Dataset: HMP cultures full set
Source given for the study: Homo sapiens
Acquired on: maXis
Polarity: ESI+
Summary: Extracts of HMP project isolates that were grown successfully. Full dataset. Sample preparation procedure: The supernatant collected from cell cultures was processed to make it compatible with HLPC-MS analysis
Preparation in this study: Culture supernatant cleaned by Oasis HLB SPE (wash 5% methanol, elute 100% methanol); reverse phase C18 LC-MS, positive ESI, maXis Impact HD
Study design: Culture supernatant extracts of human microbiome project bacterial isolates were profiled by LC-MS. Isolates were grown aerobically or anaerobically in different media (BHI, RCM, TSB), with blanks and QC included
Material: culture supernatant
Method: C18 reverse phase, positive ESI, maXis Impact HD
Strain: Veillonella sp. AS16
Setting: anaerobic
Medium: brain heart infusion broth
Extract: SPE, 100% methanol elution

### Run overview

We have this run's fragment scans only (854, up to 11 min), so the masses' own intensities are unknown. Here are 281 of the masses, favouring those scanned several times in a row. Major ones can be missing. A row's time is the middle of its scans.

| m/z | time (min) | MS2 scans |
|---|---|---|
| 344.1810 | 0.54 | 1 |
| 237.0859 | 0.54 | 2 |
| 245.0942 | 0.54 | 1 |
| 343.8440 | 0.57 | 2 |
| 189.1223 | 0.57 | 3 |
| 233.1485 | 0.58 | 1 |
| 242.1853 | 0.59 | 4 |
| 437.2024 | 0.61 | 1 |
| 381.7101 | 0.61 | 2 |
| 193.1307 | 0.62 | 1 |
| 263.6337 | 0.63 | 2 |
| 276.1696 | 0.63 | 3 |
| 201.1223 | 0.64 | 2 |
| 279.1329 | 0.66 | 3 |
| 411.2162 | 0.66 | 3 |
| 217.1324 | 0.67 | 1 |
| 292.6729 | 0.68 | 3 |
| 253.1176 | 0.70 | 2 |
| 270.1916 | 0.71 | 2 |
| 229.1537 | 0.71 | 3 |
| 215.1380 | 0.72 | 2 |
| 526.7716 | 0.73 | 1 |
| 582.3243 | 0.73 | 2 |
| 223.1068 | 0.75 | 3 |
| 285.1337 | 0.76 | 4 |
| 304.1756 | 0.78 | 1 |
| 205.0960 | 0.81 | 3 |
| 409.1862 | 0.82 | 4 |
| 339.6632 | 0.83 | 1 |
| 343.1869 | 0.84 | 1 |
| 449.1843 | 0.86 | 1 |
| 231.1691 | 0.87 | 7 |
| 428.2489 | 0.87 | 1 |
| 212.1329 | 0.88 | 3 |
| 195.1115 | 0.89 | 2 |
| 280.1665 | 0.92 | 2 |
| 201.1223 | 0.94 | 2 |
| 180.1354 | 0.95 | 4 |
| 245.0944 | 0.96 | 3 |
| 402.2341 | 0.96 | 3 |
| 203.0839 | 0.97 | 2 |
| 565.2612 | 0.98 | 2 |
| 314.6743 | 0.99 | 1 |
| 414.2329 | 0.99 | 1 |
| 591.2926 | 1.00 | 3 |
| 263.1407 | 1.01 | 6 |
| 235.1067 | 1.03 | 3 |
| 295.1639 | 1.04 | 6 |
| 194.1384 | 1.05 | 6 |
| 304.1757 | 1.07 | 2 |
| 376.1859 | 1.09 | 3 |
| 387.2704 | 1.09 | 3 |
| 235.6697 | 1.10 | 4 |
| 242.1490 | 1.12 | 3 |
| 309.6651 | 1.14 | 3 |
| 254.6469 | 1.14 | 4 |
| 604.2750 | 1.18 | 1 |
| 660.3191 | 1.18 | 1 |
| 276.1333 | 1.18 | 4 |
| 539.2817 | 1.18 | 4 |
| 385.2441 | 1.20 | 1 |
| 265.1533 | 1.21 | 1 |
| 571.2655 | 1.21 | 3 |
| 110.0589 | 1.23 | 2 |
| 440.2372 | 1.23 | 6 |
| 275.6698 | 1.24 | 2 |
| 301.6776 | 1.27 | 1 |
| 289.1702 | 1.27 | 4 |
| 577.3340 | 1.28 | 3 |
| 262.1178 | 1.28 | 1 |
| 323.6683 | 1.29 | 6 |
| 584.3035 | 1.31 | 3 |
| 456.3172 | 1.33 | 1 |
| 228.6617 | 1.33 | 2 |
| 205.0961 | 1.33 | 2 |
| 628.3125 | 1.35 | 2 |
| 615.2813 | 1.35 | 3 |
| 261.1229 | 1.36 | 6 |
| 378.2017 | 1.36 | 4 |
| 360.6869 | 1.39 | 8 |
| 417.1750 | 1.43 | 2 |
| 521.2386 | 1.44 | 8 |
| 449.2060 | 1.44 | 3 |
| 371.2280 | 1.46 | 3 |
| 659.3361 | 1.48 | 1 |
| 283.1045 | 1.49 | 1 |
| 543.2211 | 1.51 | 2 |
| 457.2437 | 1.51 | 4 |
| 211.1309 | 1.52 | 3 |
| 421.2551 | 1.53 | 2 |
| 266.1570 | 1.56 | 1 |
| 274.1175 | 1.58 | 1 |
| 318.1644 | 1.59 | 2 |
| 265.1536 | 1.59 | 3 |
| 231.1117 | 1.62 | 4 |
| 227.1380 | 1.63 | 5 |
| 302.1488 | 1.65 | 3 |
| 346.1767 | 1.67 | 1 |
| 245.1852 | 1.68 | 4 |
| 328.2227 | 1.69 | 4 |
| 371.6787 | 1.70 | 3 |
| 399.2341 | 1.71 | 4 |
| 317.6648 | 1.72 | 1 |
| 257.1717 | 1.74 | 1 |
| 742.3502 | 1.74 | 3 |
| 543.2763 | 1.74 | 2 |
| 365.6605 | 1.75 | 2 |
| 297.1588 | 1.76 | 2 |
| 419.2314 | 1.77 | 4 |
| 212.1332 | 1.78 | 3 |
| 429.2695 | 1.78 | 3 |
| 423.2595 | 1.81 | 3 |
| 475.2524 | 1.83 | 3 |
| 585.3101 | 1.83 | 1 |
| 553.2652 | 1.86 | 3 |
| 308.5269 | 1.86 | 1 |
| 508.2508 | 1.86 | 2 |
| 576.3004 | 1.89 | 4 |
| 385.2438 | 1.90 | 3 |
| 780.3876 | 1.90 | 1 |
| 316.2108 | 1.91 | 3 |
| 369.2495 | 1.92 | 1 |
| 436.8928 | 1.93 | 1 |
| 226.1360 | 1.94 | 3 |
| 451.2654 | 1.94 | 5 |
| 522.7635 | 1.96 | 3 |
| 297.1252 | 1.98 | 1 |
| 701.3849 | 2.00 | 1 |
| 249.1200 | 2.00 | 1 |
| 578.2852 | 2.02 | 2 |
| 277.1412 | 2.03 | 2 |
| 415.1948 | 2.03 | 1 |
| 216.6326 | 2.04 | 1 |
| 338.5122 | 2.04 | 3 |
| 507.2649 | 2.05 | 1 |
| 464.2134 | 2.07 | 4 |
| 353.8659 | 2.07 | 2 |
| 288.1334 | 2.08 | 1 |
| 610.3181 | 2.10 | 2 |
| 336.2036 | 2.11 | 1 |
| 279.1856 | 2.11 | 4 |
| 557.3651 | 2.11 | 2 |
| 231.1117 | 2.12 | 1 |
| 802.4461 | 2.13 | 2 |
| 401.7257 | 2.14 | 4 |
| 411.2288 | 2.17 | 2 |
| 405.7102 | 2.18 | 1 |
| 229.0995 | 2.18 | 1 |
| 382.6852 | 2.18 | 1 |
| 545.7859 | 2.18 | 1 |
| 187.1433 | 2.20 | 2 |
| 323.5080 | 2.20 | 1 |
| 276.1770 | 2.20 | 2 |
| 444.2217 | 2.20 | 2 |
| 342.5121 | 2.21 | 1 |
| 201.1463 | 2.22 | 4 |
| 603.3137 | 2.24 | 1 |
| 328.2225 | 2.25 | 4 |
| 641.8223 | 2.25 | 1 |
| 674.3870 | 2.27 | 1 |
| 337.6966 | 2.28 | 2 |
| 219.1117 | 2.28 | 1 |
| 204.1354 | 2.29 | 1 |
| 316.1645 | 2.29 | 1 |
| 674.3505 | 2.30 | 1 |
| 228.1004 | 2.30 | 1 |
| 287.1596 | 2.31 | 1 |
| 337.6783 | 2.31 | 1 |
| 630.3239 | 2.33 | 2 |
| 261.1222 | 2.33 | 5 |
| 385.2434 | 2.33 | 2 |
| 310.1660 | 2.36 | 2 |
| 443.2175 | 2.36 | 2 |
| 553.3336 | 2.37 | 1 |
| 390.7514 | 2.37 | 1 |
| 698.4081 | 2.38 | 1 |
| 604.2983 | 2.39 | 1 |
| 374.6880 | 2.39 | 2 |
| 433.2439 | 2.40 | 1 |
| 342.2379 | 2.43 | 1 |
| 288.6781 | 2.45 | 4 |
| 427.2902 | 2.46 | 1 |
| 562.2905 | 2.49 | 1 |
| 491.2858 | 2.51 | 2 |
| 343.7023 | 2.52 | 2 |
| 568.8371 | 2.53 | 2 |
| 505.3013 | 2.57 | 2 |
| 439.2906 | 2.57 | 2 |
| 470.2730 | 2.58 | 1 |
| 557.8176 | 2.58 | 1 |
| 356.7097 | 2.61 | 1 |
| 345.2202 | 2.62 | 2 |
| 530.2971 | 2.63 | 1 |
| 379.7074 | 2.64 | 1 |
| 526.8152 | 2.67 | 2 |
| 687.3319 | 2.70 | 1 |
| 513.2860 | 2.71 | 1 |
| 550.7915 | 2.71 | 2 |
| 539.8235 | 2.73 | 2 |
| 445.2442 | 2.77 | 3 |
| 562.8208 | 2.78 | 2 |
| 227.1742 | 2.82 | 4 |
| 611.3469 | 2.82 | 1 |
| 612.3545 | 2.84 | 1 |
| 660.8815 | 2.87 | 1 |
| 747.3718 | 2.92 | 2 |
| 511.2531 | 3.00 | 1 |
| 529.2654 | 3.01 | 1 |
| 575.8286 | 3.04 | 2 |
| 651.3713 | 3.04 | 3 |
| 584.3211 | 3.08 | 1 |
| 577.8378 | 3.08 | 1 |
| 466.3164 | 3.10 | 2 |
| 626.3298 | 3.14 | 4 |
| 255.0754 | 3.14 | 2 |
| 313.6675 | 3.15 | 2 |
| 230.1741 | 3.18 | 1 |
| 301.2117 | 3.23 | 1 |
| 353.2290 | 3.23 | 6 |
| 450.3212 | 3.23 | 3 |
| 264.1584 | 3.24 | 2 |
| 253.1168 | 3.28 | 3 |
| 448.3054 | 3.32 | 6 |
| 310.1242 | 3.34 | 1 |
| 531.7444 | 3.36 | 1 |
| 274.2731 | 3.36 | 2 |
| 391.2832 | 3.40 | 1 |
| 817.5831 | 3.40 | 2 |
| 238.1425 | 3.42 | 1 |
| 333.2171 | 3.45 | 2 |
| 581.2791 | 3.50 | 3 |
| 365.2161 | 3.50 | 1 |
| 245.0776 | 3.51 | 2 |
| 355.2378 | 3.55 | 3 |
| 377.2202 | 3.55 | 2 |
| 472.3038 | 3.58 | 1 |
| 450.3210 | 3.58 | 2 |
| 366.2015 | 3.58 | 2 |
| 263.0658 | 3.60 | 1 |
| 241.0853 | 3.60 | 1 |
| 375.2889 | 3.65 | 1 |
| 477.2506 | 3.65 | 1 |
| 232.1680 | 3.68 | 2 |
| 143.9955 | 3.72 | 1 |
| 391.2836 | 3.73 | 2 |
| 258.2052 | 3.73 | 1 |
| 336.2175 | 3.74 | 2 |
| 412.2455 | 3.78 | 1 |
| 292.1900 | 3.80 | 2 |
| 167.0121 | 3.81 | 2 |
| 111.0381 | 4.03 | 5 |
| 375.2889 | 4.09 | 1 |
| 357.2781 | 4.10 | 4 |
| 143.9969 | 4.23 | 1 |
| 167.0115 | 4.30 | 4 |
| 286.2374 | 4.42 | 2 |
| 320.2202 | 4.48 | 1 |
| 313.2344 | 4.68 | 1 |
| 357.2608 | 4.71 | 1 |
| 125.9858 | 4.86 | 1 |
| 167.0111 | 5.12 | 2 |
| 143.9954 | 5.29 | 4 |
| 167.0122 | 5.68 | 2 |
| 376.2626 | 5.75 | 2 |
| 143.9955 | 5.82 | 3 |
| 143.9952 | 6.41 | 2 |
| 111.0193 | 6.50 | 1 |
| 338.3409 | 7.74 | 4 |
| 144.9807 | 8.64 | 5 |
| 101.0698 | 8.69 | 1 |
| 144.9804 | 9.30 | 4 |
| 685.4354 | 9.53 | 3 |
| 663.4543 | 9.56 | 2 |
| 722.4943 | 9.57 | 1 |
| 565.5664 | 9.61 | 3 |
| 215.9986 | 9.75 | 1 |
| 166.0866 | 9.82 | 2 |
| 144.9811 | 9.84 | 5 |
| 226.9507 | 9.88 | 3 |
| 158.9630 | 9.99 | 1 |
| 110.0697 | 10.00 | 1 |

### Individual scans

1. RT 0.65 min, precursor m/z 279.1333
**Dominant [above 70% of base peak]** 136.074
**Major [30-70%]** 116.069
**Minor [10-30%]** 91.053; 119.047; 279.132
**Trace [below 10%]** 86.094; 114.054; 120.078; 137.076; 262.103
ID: Neutral formula C14H18N2O4 ([M+H]+); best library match tyrosyl-proline, SMILES NC(Cc1ccc(O)cc1)C(=O)N1CCCC1C(=O)O. Class: Organic acids and derivatives > Carboxylic acids and derivatives.
Peaks:
279.132 = C14H19N2O4+ (precursor)
136.074 = C8H10NO+ tyrosine immonium
119.047 = C8H7O+
116.069 = C5H10NO2+ from *N1CCCC1C(=O)O
114.054 = C5H8NO2+ from *N1CCCC1C(=O)O
91.053 = C7H7+ benzyl/tropylium

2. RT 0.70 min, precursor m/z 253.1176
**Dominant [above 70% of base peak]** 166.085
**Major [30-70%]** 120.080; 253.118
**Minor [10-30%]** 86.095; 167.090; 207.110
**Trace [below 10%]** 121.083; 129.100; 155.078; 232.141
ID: C12H16N2O4, [M+H]+: Ser-phe or an isomer (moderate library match). NC(CO)C(=O)NC(Cc1ccccc1)C(=O)O. Belongs to Carboxylic acids and derivatives.
Peaks:
253.118 = C12H17N2O4+ (precursor)
207.110 = C11H15N2O2+ (loss of CH2O2)
166.085 = C9H12NO2+ (loss of C3H5NO2)
129.100 = C6H13N2O+
86.095 = C5H12N+

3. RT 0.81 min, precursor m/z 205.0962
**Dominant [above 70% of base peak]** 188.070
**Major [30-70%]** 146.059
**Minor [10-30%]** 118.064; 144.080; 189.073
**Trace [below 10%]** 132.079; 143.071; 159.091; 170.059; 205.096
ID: Level 2: Tryptophan | C11H12N2O2 | [M+H]+ | c1(CC(N)C(=O)O)c[nH]c2ccccc12 The spectrum does not separate it from O=C(O)CNCc1c[nH]c2ccccc12. Belongs to Indoles and derivatives.
Peaks:
205.096 = C11H13N2O2+ (precursor)
188.070 = C11H10NO2+ (loss of NH3)
170.059 = C11H8NO+ (loss of H2O + NH3)
159.091 = C10H11N2+ (loss of CH2O2)
146.059 = C9H8NO+ (loss of C2H5NO)
144.080 = C10H10N+ (loss of CH3NO2)
132.079 = C9H10N+ (loss of C2H3NO2)
118.064 = C8H8N+ (loss of C3H5NO2)

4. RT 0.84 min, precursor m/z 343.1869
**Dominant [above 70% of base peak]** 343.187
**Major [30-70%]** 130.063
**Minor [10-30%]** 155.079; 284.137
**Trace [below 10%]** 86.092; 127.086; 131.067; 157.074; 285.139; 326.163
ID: Tentatively NC(N)=NCCCC1NC(=O)C(Cc2c[nH]c3ccccc23)NC1=O or a related isomer (C17H22N6O2, [M+H]+). Estimated probability 0.55. Class: Indoles and derivatives. This scan alone may not settle the call.
Peaks:
343.187 = C17H23N6O2+ (precursor)
284.137 = C16H18N3O2+ (loss of CH5N3)
157.074 = C10H9N2+
155.079 = C7H11N2O2+
130.063 = C9H8N+
127.086 = C6H11N2O+

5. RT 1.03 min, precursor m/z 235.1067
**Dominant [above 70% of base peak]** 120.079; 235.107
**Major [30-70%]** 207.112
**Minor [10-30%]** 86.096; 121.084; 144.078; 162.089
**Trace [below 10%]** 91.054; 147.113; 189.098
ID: Likely CYCLO(-PHE-SER), O=C1NC(Cc2ccccc2)C(=O)NC1CO or a close isomer (C12H14N2O3, [M+H]+). Estimated probability 0.72. Class: Carboxylic acids and derivatives.
Peaks:
235.107 = C12H15N2O3+ (precursor)
207.112 = C11H15N2O2+ (loss of CO)
144.078 = C10H10N+ (loss of C2H5NO3)
91.054 = C7H7+

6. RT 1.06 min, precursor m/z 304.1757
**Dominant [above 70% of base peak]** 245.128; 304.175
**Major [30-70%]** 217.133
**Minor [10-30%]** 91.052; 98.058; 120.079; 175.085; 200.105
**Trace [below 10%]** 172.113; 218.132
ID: Likely N=C(N)NCCCC1NC(=O)C(Cc2ccccc2)NC1=O or a close isomer (C15H21N5O2, [M+H]+). Estimated probability 0.77. Class: Carboxylic acids and derivatives.
Peaks:
304.175 = C15H22N5O2+ (precursor)
245.128 = C14H17N2O2+ (loss of CH5N3)
217.133 = C13H17N2O+ (loss of C2H5N3O)
200.105 = C13H14NO+
175.085 = C10H11N2O+
91.052 = C7H7+

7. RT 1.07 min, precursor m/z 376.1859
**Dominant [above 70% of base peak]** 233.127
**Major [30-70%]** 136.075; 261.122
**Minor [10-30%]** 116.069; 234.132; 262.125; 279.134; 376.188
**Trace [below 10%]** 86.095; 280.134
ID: Likely Pro-Tyr-Pro, O=C(NC(Cc1ccc(O)cc1)C(=O)N1CCCC1C(=O)O)C1CCCN1 or a close isomer (C19H25N3O5, [M+H]+). Estimated probability 0.74.
Peaks:
376.188 = C19H26N3O5+ (precursor)
279.134 = C17H17N3O+•
261.122 = C14H17N2O3+
233.127 = C13H17N2O2+
136.075 = C8H10NO+
116.069 = C5H10NO2+

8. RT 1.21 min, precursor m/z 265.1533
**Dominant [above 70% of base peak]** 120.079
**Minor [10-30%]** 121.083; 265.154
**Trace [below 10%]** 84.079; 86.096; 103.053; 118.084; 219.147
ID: C14H20N2O3, seen as [M+H]+. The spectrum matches Phenylalanylvaline, CC(C)C(NC(=O)C(N)Cc1ccccc1)C(=O)O (MSI level 2). Belongs to Organic acids and derivatives > Carboxylic acids and derivatives.
Peaks:
265.154 = C14H21N2O3+ (precursor)
219.147 = C13H19N2O+ (loss of CH2O2)
103.053 = C8H7+
86.096 = C5H12N+
84.079 = C5H10N+

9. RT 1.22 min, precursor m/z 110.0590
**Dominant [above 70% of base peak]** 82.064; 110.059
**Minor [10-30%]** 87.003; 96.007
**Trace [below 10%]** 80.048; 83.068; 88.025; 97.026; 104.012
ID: Tentatively Cn1cccc1C=O (C6H7NO, [M+H]+). Estimated probability 0.69.
Peaks:
110.059 = C6H8NO+ (precursor)
82.064 = C5H8N+ (loss of CO)
80.048 = C5H6N+ (loss of CH2O)
Ranked candidates for C6H7NO [M+H]+:
Cn1cccc1C=O: 69%
something else: 31%

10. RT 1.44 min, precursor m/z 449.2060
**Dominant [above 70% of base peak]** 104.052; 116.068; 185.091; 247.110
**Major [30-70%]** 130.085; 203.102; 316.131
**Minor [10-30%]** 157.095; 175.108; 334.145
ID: Likely CSCCC(NC(=O)C(NC(=O)C(N)C(C)O)C(C)O)C(=O)N1CCCC1C(=O)O or a close isomer (C18H32N4O7S, [M+H]+). Estimated probability 0.76. Class: Carboxylic acids and derivatives.
Peaks:
316.131 = C13H22N3O4S+
247.110 = C10H19N2O3S+
203.102 = C8H15N2O4+
185.091 = C8H13N2O3+
175.108 = C10H13N3+•
157.095 = C7H13N2O2+
130.085 = C6H12NO2+
104.052 = C4H10NS+

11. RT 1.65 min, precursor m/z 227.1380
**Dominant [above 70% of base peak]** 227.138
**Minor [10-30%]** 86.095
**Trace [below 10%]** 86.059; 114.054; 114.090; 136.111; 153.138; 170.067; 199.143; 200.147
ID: C11H18N2O3, [M+H]+: cyclo(L-Leu-L-4-Hyp) or an isomer (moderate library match). CC(C)CC1NC(=O)C2CC(O)CN2C1=O. Belongs to Carboxylic acids and derivatives.
Peaks:
227.138 = C11H19N2O3+ (precursor)
199.143 = C10H19N2O2+ (loss of CO)
170.067 = C7H10N2O3+•
153.138 = C9H17N2+ (loss of C2H2O3)
136.111 = C9H14N+ (loss of C2H5NO3)
114.090 = C6H12NO+
114.054 = C5H8NO2+
86.095 = C5H12N+
86.059 = C4H8NO+

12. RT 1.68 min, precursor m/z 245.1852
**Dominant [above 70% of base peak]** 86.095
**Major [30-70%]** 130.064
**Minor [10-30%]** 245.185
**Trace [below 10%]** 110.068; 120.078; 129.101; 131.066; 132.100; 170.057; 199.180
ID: C12H24N2O3, [M+H]+: Leucylleucine or an isomer (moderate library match). CC(C)CC(N)C(=O)NC(CC(C)C)C(=O)O The isomer H-Leu-Ile-OH (CCC(C)C(NC(=O)C(N)CC(C)C)C(=O)O) fits about as well. Class: Organic acids and derivatives / Carboxylic acids and derivatives.
Peaks:
245.185 = C12H25N2O3+ (precursor)
199.180 = C11H23N2O+ (loss of CH2O2)
132.100 = C6H14NO2+
129.101 = C6H13N2O+
86.095 = C5H12N+

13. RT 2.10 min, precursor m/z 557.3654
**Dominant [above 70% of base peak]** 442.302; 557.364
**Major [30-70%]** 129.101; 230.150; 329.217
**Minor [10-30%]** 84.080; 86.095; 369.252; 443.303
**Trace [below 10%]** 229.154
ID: Tentatively CCC(C)C(NC(=O)C(NC(=O)C(CCCCN)NC(=O)C(N)C(C)O)C(C)C)C(=O)N1CCCC1C(=O)O or a related isomer (C26H48N6O7, [M+H]+). Estimated probability 0.52.
Peaks:
557.364 = C26H49N6O7+ (precursor)
369.252 = C23H33N2O2+
229.154 = C11H21N2O3+
129.101 = C6H13N2O+
86.095 = C5H12N+
84.080 = C5H10N+
Ranked candidates for C26H48N6O7 [M+H]+:
CCC(C)C(NC(=O)C(NC(=O)C(CCCCN)NC(=O)C(N)C(C)O)C(C)C)C(=O)N1CCCC1C(=O)O: 37%
something else: 63%

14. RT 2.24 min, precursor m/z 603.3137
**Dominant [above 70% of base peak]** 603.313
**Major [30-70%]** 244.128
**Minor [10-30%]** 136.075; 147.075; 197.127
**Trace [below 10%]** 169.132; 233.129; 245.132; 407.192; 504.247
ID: Likely CC(C)C(N)C(=O)N1CCCC1C(=O)NC(Cc1ccc(O)cc1)C(=O)N1CCCC1C(=O)NC(CCC(N)=O)C(=O)O or a close isomer (C29H42N6O8, [M+H]+). Estimated probability 0.77. Class: Polypeptides.
Peaks:
603.313 = C29H43N6O8+ (precursor)
504.247 = C27H32N6O4+•
233.129 = C18H17+
197.127 = C10H17N2O2+
169.132 = C9H17N2O+
147.075 = C5H11N2O3+
136.075 = C8H10NO+

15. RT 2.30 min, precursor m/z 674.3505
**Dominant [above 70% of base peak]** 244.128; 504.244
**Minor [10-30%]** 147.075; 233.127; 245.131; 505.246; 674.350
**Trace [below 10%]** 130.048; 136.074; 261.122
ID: Tentatively CC(N)C(=O)NC(C(=O)N1CCCC1C(=O)NC(Cc1ccc(O)cc1)C(=O)N1CCCC1C(=O)NC(CCC(N)=O)C(=O)O)C(C)C or a related isomer (C32H47N7O9, [M+H]+). Estimated probability 0.51.
Peaks:
674.350 = C32H48N7O9+ (precursor)
261.122 = C14H17N2O3+
233.127 = C13H17N2O2+
147.075 = C5H11N2O3+
136.074 = C8H10NO+
130.048 = C5H8NO3+

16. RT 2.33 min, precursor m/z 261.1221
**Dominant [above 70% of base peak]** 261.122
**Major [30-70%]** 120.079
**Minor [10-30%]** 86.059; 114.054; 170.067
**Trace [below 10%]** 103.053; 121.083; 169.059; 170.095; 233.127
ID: [M+H]+ of C14H16N2O3. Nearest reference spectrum cyclo(Phe-4-Hyp), O=C1NC(Cc2ccccc2)C(=O)N2CC(O)CC12; the fit is partial, so an isomer is as likely. Belongs to Carboxylic acids and derivatives.
Peaks:
261.122 = C14H17N2O3+ (precursor)
233.127 = C13H17N2O2+ (loss of CO)
170.067 = C7H10N2O3+•
114.054 = C5H8NO2+
103.053 = C8H7+

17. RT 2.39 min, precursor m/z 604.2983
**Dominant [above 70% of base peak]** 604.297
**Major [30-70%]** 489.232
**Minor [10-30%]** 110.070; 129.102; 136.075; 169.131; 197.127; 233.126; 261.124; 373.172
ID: Tentatively beta-casochemotide-1, CC(C)C(NC(=O)C1CCCN1C(=O)C(N)Cc1ccc(O)cc1)C(=O)NC(CCC(=O)O)C(=O)N1CCCC1C(=O)O or a related isomer (C29H41N5O9, [M+H]+). Estimated probability 0.52. Class: Polypeptides.
Peaks:
604.297 = C29H42N5O9+ (precursor)
489.232 = C24H33N4O7+
373.172 = C20H25N2O5+
261.124 = C19H17O+
233.126 = C13H17N2O2+
197.127 = C10H17N2O2+
136.075 = C8H10NO+
129.102 = C6H13N2O+
110.070 = C5H8N3+

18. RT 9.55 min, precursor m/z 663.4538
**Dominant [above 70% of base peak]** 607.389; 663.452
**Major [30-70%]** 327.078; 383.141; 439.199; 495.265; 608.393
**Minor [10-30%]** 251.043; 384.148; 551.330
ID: Likely Tris(2,4-di-tert-butylphenyl)phosphate, CC(C)(C)c1ccc(OP(=O)(Oc2ccc(C(C)(C)C)cc2C(C)(C)C)Oc2ccc(C(C)(C)C)cc2C(C)(C)C)c(C(C)(C)C)c1 (C42H63O4P, [M+H]+). Estimated probability 0.79. Class: Organic phosphoric acids and derivatives.
Peaks:
663.452 = C42H64O4P+ (precursor)
607.389 = C38H56O4P+ (loss of C4H8)
495.265 = C30H40O4P+
439.199 = C26H32O4P+
384.148 = C22H25O4P+•
251.043 = C12H12O4P+
Ranked candidates for C42H63O4P [M+H]+:
Tris(2,4-di-tert-butylphenyl)phosphate, CC(C)(C)c1ccc(OP(=O)(Oc2ccc(C(C)(C)C)cc2C(C)(C)C)Oc2ccc(C(C)(C)C)cc2C(C)(C)C)c(C(C)(C)C)c1: 79%
something else: 21%

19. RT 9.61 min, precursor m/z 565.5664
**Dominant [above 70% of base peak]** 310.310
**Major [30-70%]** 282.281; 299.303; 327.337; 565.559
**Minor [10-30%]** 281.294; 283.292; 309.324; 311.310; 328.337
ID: Likely N-[2-(hexadecanoylamino)ethyl]octadecanamide, CCCCCCCCCCCCCCCCCC(=O)NCCNC(=O)CCCCCCCCCCCCCCC or a close isomer (C36H72N2O2, [M+H]+). Estimated probability 0.74. Class: Fatty Acyls. This scan alone may not settle the call.
Peaks:
565.559 = C36H73N2O2+ (precursor)
310.310 = C20H40NO+
309.324 = C20H41N2+
299.303 = C18H39N2O+
281.294 = C18H37N2+

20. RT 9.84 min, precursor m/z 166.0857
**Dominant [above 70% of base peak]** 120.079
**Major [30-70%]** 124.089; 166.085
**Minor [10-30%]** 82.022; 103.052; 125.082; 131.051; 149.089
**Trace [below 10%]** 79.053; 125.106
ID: Likely Phenylalanine, NC(Cc1ccccc1)C(=O)O (C9H11NO2, [M+H]+). Estimated probability 0.86. Class: Carboxylic acids and derivatives.
Peaks:
166.085 = C9H12NO2+ (precursor)
79.053 = C6H7+ from *c1ccccc1
Ranked candidates for C9H11NO2 [M+H]+:
Phenylalanine, NC(Cc1ccccc1)C(=O)O: 86%
something else: 14%

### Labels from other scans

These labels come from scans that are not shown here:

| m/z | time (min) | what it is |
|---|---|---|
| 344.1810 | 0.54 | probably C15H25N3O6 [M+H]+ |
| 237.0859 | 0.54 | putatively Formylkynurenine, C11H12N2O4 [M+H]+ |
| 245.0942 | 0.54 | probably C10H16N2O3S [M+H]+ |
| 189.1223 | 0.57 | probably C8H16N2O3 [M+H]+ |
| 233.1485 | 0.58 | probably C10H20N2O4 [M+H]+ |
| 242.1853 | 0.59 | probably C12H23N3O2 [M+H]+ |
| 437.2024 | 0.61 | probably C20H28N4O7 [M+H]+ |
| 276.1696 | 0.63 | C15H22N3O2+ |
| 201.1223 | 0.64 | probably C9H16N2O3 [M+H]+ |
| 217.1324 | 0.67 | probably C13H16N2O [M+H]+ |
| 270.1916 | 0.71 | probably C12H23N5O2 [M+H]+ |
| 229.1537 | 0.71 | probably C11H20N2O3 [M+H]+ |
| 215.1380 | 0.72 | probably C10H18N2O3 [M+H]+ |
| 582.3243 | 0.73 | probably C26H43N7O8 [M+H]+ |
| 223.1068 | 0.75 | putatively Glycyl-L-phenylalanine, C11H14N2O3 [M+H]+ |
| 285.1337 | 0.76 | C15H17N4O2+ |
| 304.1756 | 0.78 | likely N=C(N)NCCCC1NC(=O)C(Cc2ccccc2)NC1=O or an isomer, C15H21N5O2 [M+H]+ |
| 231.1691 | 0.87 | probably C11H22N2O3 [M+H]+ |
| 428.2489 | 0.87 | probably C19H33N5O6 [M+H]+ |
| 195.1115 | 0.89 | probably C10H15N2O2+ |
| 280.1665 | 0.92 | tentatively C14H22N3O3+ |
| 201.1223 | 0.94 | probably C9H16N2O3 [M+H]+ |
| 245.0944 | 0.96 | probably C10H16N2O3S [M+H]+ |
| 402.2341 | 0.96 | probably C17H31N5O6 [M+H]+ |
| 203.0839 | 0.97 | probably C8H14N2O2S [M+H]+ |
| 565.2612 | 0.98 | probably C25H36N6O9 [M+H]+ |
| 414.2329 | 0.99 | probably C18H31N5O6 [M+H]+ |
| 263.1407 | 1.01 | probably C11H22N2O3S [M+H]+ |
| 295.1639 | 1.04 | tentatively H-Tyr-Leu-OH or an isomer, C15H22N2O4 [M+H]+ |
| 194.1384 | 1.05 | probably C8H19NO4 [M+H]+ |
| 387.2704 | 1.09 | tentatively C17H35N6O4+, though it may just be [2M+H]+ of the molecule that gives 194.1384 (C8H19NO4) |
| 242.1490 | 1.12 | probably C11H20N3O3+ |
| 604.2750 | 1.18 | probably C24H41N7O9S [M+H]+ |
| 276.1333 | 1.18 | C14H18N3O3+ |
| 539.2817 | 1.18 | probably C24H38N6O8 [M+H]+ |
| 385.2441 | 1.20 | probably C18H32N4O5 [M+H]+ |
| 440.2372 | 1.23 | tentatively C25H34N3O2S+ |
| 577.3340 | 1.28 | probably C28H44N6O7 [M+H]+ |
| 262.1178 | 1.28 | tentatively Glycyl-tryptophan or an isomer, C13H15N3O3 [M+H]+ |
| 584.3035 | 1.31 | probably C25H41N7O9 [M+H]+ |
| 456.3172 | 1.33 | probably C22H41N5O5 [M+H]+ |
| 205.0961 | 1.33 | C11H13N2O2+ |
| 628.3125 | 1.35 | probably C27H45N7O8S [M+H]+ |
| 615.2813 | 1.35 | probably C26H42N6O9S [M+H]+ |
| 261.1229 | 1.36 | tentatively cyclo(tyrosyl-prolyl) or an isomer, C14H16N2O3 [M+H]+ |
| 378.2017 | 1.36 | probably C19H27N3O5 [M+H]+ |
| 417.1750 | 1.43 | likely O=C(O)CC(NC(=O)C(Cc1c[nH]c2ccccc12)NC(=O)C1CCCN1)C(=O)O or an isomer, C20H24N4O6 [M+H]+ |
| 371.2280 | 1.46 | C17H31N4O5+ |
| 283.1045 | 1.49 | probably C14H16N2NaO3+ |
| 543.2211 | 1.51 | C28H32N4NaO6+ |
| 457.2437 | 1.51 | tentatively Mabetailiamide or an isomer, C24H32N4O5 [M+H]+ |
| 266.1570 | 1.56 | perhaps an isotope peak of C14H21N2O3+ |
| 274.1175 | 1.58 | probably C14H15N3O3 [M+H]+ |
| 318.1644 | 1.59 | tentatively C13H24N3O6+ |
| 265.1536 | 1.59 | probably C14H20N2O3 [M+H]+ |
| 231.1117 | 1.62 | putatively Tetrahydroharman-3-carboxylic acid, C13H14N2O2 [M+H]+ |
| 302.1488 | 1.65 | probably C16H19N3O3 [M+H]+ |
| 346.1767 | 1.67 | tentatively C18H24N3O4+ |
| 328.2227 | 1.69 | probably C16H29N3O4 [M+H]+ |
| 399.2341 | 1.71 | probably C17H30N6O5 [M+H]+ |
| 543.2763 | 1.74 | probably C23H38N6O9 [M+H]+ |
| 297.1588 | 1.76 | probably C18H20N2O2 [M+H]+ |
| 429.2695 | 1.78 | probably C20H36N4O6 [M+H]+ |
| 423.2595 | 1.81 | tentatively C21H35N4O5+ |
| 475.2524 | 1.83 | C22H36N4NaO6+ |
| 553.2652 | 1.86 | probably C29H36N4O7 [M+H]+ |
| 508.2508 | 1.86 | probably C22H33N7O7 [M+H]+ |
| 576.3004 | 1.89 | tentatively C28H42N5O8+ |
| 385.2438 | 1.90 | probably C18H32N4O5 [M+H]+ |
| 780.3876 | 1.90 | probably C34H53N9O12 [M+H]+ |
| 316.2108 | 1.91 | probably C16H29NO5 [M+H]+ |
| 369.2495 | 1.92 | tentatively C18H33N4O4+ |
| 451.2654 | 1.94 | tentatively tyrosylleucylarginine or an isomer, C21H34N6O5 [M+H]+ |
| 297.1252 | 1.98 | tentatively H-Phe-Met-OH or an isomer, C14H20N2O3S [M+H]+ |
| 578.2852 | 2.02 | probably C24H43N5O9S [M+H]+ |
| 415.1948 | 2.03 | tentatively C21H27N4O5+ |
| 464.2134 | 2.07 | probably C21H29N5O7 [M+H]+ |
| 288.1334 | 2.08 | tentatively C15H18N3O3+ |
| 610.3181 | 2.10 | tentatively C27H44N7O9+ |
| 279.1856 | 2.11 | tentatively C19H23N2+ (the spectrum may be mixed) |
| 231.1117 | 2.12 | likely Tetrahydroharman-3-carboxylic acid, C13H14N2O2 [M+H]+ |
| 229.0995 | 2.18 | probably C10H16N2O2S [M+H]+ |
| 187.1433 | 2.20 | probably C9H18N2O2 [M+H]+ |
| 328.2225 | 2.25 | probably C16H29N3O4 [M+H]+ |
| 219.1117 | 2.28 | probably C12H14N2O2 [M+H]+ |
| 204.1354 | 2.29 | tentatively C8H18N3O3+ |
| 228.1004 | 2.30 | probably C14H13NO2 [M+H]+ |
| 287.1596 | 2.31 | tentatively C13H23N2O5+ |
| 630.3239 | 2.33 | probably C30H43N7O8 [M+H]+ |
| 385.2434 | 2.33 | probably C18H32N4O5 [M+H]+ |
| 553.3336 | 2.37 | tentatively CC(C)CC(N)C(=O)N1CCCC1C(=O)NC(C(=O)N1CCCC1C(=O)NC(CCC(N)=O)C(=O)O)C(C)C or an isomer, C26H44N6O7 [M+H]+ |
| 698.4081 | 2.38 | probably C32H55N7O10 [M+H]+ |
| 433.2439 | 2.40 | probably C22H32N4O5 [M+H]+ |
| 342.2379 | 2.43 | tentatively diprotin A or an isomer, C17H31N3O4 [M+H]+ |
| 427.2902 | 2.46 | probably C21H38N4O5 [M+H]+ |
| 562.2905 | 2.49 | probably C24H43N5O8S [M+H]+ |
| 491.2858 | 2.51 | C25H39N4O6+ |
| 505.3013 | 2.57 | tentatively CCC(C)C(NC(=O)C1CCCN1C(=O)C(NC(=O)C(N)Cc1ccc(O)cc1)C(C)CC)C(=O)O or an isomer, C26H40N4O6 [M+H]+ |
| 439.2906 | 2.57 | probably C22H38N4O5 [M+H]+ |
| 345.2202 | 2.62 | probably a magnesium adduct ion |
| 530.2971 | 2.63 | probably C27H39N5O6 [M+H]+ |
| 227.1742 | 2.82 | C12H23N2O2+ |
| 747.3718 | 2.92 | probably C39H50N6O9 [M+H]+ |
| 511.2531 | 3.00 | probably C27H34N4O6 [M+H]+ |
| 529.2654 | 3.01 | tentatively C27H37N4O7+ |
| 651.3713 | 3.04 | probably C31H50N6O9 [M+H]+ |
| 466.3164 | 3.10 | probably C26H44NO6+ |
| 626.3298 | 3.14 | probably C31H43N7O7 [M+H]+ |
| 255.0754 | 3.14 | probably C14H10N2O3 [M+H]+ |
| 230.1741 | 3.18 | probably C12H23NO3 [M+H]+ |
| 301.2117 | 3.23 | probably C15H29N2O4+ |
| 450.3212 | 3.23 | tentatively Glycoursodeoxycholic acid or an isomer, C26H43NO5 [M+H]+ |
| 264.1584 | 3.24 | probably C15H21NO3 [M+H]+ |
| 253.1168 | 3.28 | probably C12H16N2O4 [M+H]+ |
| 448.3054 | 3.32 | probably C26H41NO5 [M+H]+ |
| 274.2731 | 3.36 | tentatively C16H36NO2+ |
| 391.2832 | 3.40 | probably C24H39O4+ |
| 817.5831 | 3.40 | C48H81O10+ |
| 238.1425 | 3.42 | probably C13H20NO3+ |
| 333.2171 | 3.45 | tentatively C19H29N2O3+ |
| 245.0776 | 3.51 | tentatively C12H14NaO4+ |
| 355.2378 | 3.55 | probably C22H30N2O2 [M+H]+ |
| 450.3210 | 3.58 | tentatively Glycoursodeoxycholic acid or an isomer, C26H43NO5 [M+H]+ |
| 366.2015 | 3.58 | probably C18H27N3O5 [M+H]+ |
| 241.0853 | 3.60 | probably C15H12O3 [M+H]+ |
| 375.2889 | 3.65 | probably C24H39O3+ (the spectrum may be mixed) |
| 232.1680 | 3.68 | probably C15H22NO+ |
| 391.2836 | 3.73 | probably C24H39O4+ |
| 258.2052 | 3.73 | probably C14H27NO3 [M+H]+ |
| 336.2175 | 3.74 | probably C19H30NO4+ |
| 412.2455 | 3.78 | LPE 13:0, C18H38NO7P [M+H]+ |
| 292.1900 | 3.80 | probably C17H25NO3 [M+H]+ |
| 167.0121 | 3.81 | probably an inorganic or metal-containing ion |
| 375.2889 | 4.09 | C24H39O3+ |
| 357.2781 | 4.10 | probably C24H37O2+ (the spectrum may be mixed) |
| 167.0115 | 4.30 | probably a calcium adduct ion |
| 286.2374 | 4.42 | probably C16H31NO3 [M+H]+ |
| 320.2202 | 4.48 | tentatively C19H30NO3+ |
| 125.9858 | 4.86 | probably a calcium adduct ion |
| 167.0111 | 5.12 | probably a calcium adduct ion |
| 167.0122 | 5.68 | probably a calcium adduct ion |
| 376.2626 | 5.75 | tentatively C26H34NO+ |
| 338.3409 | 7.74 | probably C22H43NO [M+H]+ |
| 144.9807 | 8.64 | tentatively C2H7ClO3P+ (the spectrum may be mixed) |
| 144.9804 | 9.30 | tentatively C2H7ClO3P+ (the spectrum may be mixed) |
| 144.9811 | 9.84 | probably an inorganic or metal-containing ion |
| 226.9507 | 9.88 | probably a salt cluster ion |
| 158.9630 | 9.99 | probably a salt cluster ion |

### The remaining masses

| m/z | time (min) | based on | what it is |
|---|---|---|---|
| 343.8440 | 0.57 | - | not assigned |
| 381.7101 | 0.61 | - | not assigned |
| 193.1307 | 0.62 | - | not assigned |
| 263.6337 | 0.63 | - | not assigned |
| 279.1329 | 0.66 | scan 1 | putatively tyrosyl-proline, C14H18N2O4 [M+H]+ |
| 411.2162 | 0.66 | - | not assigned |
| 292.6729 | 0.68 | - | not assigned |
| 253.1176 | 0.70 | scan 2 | tentatively Ser-phe or an isomer, C12H16N2O4 [M+H]+ |
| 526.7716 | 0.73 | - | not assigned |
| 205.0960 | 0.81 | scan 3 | putatively Tryptophan or an isomer, C11H12N2O2 [M+H]+ |
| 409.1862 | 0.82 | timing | probably [2M+H]+ of the molecule that gives 205.0960 (putatively Tryptophan or an isomer) |
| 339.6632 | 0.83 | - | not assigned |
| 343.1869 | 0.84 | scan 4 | tentatively NC(N)=NCCCC1NC(=O)C(Cc2c[nH]c3ccccc23)NC1=O or an isomer, C17H22N6O2 [M+H]+ |
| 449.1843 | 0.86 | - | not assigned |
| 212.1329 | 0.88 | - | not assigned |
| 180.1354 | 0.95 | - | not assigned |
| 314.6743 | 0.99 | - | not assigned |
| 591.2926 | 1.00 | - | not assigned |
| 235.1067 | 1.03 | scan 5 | likely CYCLO(-PHE-SER) or an isomer, C12H14N2O3 [M+H]+ |
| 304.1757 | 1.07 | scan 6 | likely N=C(N)NCCCC1NC(=O)C(Cc2ccccc2)NC1=O or an isomer, C15H21N5O2 [M+H]+ |
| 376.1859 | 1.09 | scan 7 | likely Pro-Tyr-Pro or an isomer, C19H25N3O5 [M+H]+ |
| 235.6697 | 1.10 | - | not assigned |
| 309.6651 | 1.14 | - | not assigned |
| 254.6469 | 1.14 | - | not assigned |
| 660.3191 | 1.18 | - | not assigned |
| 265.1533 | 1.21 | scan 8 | putatively Phenylalanylvaline, C14H20N2O3 [M+H]+ |
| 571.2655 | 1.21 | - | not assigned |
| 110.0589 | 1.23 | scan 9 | tentatively Cn1cccc1C=O, C6H7NO [M+H]+ |
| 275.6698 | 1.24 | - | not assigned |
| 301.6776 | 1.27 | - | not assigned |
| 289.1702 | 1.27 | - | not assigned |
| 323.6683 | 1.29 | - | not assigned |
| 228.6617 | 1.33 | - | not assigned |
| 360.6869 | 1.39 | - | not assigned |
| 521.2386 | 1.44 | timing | probably [2M+H]+ of the molecule that gives 261.1229 (tentatively cyclo(tyrosyl-prolyl) or an isomer) |
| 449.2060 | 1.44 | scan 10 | likely CSCCC(NC(=O)C(NC(=O)C(N)C(C)O)C(C)O)C(=O)N1CCCC1C(=O)O or an isomer, C18H32N4O7S [M+H]+ |
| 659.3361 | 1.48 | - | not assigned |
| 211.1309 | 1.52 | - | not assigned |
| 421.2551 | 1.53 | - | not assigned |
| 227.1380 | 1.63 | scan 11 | tentatively cyclo(L-Leu-L-4-Hyp) or an isomer, C11H18N2O3 [M+H]+ |
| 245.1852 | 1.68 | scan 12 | tentatively Leucylleucine or an isomer, C12H24N2O3 [M+H]+ |
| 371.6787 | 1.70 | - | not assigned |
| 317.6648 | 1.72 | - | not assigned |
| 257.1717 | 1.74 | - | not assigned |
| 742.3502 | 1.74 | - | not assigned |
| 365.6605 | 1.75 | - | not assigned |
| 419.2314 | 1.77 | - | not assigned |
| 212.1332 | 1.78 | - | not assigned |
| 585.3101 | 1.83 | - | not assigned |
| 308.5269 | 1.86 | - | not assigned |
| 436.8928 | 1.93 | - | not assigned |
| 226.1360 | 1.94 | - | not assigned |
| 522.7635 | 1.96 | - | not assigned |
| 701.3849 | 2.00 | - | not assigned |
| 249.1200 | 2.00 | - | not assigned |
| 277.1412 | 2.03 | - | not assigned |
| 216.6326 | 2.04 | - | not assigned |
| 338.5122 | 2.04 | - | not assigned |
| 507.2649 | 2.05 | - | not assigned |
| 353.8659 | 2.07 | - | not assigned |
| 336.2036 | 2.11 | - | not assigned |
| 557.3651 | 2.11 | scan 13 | tentatively CCC(C)C(NC(=O)C(NC(=O)C(CCCCN)NC(=O)C(N)C(C)O)C(C)C)C(=O)N1CCCC1C(=O)O or an isomer, C26H48N6O7 [M+H]+ |
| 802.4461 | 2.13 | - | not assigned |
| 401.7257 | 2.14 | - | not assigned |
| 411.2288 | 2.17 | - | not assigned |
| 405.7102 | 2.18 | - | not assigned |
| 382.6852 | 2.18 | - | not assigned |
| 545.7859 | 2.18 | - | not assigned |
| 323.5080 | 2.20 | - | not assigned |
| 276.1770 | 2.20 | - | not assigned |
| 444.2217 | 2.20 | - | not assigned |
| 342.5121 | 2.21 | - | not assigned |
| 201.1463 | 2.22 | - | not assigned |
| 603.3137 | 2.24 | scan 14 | likely CC(C)C(N)C(=O)N1CCCC1C(=O)NC(Cc1ccc(O)cc1)C(=O)N1CCCC1C(=O)NC(CCC(N)=O)C(=O)O or an isomer, C29H42N6O8 [M+H]+ |
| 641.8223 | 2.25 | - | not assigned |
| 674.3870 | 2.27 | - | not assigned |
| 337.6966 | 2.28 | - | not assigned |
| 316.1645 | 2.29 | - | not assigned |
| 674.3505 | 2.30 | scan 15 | tentatively CC(N)C(=O)NC(C(=O)N1CCCC1C(=O)NC(Cc1ccc(O)cc1)C(=O)N1CCCC1C(=O)NC(CCC(N)=O)C(=O)O)C(C)C or an isomer, C32H47N7O9 [M+H]+ |
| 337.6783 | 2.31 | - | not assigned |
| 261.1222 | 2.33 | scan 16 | tentatively cyclo(Phe-4-Hyp) or an isomer, C14H16N2O3 [M+H]+ |
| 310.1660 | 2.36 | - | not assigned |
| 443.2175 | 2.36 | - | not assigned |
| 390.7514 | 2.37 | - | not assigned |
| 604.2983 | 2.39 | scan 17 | tentatively beta-casochemotide-1 or an isomer, C29H41N5O9 [M+H]+ |
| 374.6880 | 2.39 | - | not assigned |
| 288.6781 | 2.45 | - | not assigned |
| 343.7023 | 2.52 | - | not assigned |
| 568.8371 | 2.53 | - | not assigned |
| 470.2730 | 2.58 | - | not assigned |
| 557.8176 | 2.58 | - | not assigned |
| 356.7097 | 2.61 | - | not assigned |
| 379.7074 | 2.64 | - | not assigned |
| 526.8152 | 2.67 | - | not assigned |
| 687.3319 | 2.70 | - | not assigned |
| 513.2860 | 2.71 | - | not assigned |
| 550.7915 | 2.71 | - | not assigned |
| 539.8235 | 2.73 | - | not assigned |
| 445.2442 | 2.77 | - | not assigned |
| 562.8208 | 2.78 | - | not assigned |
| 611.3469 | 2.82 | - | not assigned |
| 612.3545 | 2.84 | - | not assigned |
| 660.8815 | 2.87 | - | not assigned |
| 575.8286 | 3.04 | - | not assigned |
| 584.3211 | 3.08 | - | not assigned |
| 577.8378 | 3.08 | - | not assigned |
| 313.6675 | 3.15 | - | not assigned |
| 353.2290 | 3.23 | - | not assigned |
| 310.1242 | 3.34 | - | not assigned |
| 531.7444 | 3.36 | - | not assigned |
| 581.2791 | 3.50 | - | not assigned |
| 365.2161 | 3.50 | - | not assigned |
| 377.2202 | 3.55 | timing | probably [M+Na]+ of the molecule that gives 355.2378 (C22H30N2O2) |
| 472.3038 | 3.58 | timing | probably [M+Na]+ of the molecule that gives 450.3210 (tentatively Glycoursodeoxycholic acid or an isomer) |
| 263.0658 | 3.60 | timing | probably [M+Na]+ of the molecule that gives 241.0853 (C15H12O3) |
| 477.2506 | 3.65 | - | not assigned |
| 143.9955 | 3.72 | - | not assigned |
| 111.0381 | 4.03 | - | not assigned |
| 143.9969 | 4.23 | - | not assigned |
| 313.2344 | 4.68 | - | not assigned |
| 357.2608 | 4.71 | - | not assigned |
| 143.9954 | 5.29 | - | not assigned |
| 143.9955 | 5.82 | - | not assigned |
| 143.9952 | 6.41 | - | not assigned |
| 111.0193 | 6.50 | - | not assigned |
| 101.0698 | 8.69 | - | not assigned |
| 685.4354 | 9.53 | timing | probably [M+Na]+ of the molecule that gives 663.4543 (likely Tris(2,4-di-tert-butylphenyl)phosphate), usually a lab contaminant |
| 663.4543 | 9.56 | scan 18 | likely Tris(2,4-di-tert-butylphenyl)phosphate, C42H63O4P [M+H]+, usually a lab contaminant |
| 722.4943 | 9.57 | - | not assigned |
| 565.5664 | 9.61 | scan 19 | likely N-[2-(hexadecanoylamino)ethyl]octadecanamide or an isomer, C36H72N2O2 [M+H]+, usually a lab contaminant |
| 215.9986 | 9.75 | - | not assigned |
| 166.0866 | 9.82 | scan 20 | likely Phenylalanine, C9H11NO2 [M+H]+ |
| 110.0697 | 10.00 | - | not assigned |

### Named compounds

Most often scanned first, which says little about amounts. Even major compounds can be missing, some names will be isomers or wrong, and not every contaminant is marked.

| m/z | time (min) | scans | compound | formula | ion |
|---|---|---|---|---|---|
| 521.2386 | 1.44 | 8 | tentatively cyclo(tyrosyl-prolyl) or an isomer | C14H16N2O3 | probably [2M+H]+ |
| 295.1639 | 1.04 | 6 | tentatively H-Tyr-Leu-OH or an isomer | C15H22N2O4 | [M+H]+ |
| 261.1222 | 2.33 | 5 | tentatively cyclo(Phe-4-Hyp) or an isomer | C14H16N2O3 | [M+H]+ |
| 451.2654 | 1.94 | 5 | tentatively tyrosylleucylarginine or an isomer | C21H34N6O5 | [M+H]+ |
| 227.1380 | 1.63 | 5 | tentatively cyclo(L-Leu-L-4-Hyp) or an isomer | C11H18N2O3 | [M+H]+ |
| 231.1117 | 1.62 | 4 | putatively Tetrahydroharman-3-carboxylic acid | C13H14N2O2 | [M+H]+ |
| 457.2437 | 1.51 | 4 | tentatively Mabetailiamide or an isomer | C24H32N4O5 | [M+H]+ |
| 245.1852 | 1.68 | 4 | tentatively Leucylleucine or an isomer | C12H24N2O3 | [M+H]+ |
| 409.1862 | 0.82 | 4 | putatively Tryptophan or an isomer | C11H12N2O2 | probably [2M+H]+ |
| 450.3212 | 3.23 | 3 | tentatively Glycoursodeoxycholic acid or an isomer | C26H43NO5 | [M+H]+ |
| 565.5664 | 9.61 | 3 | likely N-[2-(hexadecanoylamino)ethyl]octadecanamide or an isomer, usually a lab contaminant | C36H72N2O2 | [M+H]+ |
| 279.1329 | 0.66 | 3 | putatively tyrosyl-proline | C14H18N2O4 | [M+H]+ |
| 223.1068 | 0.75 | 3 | putatively Glycyl-L-phenylalanine | C11H14N2O3 | [M+H]+ |
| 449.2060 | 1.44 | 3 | likely CSCCC(NC(=O)C(NC(=O)C(N)C(C)O)C(C)O)C(=O)N1CCCC1C(=O)O or an isomer | C18H32N4O7S | [M+H]+ |
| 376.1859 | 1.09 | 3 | likely Pro-Tyr-Pro or an isomer | C19H25N3O5 | [M+H]+ |
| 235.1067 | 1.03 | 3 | likely CYCLO(-PHE-SER) or an isomer | C12H14N2O3 | [M+H]+ |
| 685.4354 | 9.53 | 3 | likely Tris(2,4-di-tert-butylphenyl)phosphate, usually a lab contaminant | C42H63O4P | probably [M+Na]+ |
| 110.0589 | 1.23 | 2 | tentatively Cn1cccc1C=O | C6H7NO | [M+H]+ |
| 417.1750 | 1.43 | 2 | likely O=C(O)CC(NC(=O)C(Cc1c[nH]c2ccccc12)NC(=O)C1CCCN1)C(=O)O or an isomer | C20H24N4O6 | [M+H]+ |
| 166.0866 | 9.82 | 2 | likely Phenylalanine | C9H11NO2 | [M+H]+ |
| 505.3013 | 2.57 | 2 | tentatively CCC(C)C(NC(=O)C1CCCN1C(=O)C(NC(=O)C(N)Cc1ccc(O)cc1)C(C)CC)C(=O)O or an isomer | C26H40N4O6 | [M+H]+ |
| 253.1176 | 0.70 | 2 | tentatively Ser-phe or an isomer | C12H16N2O4 | [M+H]+ |
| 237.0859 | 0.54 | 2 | putatively Formylkynurenine | C11H12N2O4 | [M+H]+ |
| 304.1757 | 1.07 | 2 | likely N=C(N)NCCCC1NC(=O)C(Cc2ccccc2)NC1=O or an isomer | C15H21N5O2 | [M+H]+ |
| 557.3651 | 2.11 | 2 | tentatively CCC(C)C(NC(=O)C(NC(=O)C(CCCCN)NC(=O)C(N)C(C)O)C(C)C)C(=O)N1CCCC1C(=O)O or an isomer | C26H48N6O7 | [M+H]+ |
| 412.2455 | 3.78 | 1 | LPE 13:0 | C18H38NO7P | [M+H]+ |
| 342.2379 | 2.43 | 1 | tentatively diprotin A or an isomer | C17H31N3O4 | [M+H]+ |
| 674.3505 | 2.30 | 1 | tentatively CC(N)C(=O)NC(C(=O)N1CCCC1C(=O)NC(Cc1ccc(O)cc1)C(=O)N1CCCC1C(=O)NC(CCC(N)=O)C(=O)O)C(C)C or an isomer | C32H47N7O9 | [M+H]+ |
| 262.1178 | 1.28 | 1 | tentatively Glycyl-tryptophan or an isomer | C13H15N3O3 | [M+H]+ |
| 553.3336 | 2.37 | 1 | tentatively CC(C)CC(N)C(=O)N1CCCC1C(=O)NC(C(=O)N1CCCC1C(=O)NC(CCC(N)=O)C(=O)O)C(C)C or an isomer | C26H44N6O7 | [M+H]+ |
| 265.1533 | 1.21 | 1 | putatively Phenylalanylvaline | C14H20N2O3 | [M+H]+ |
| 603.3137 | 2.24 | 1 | likely CC(C)C(N)C(=O)N1CCCC1C(=O)NC(Cc1ccc(O)cc1)C(=O)N1CCCC1C(=O)NC(CCC(N)=O)C(=O)O or an isomer | C29H42N6O8 | [M+H]+ |
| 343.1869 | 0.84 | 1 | tentatively NC(N)=NCCCC1NC(=O)C(Cc2c[nH]c3ccccc23)NC1=O or an isomer | C17H22N6O2 | [M+H]+ |
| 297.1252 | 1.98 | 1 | tentatively H-Phe-Met-OH or an isomer | C14H20N2O3S | [M+H]+ |
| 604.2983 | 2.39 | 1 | tentatively beta-casochemotide-1 or an isomer | C29H41N5O9 | [M+H]+ |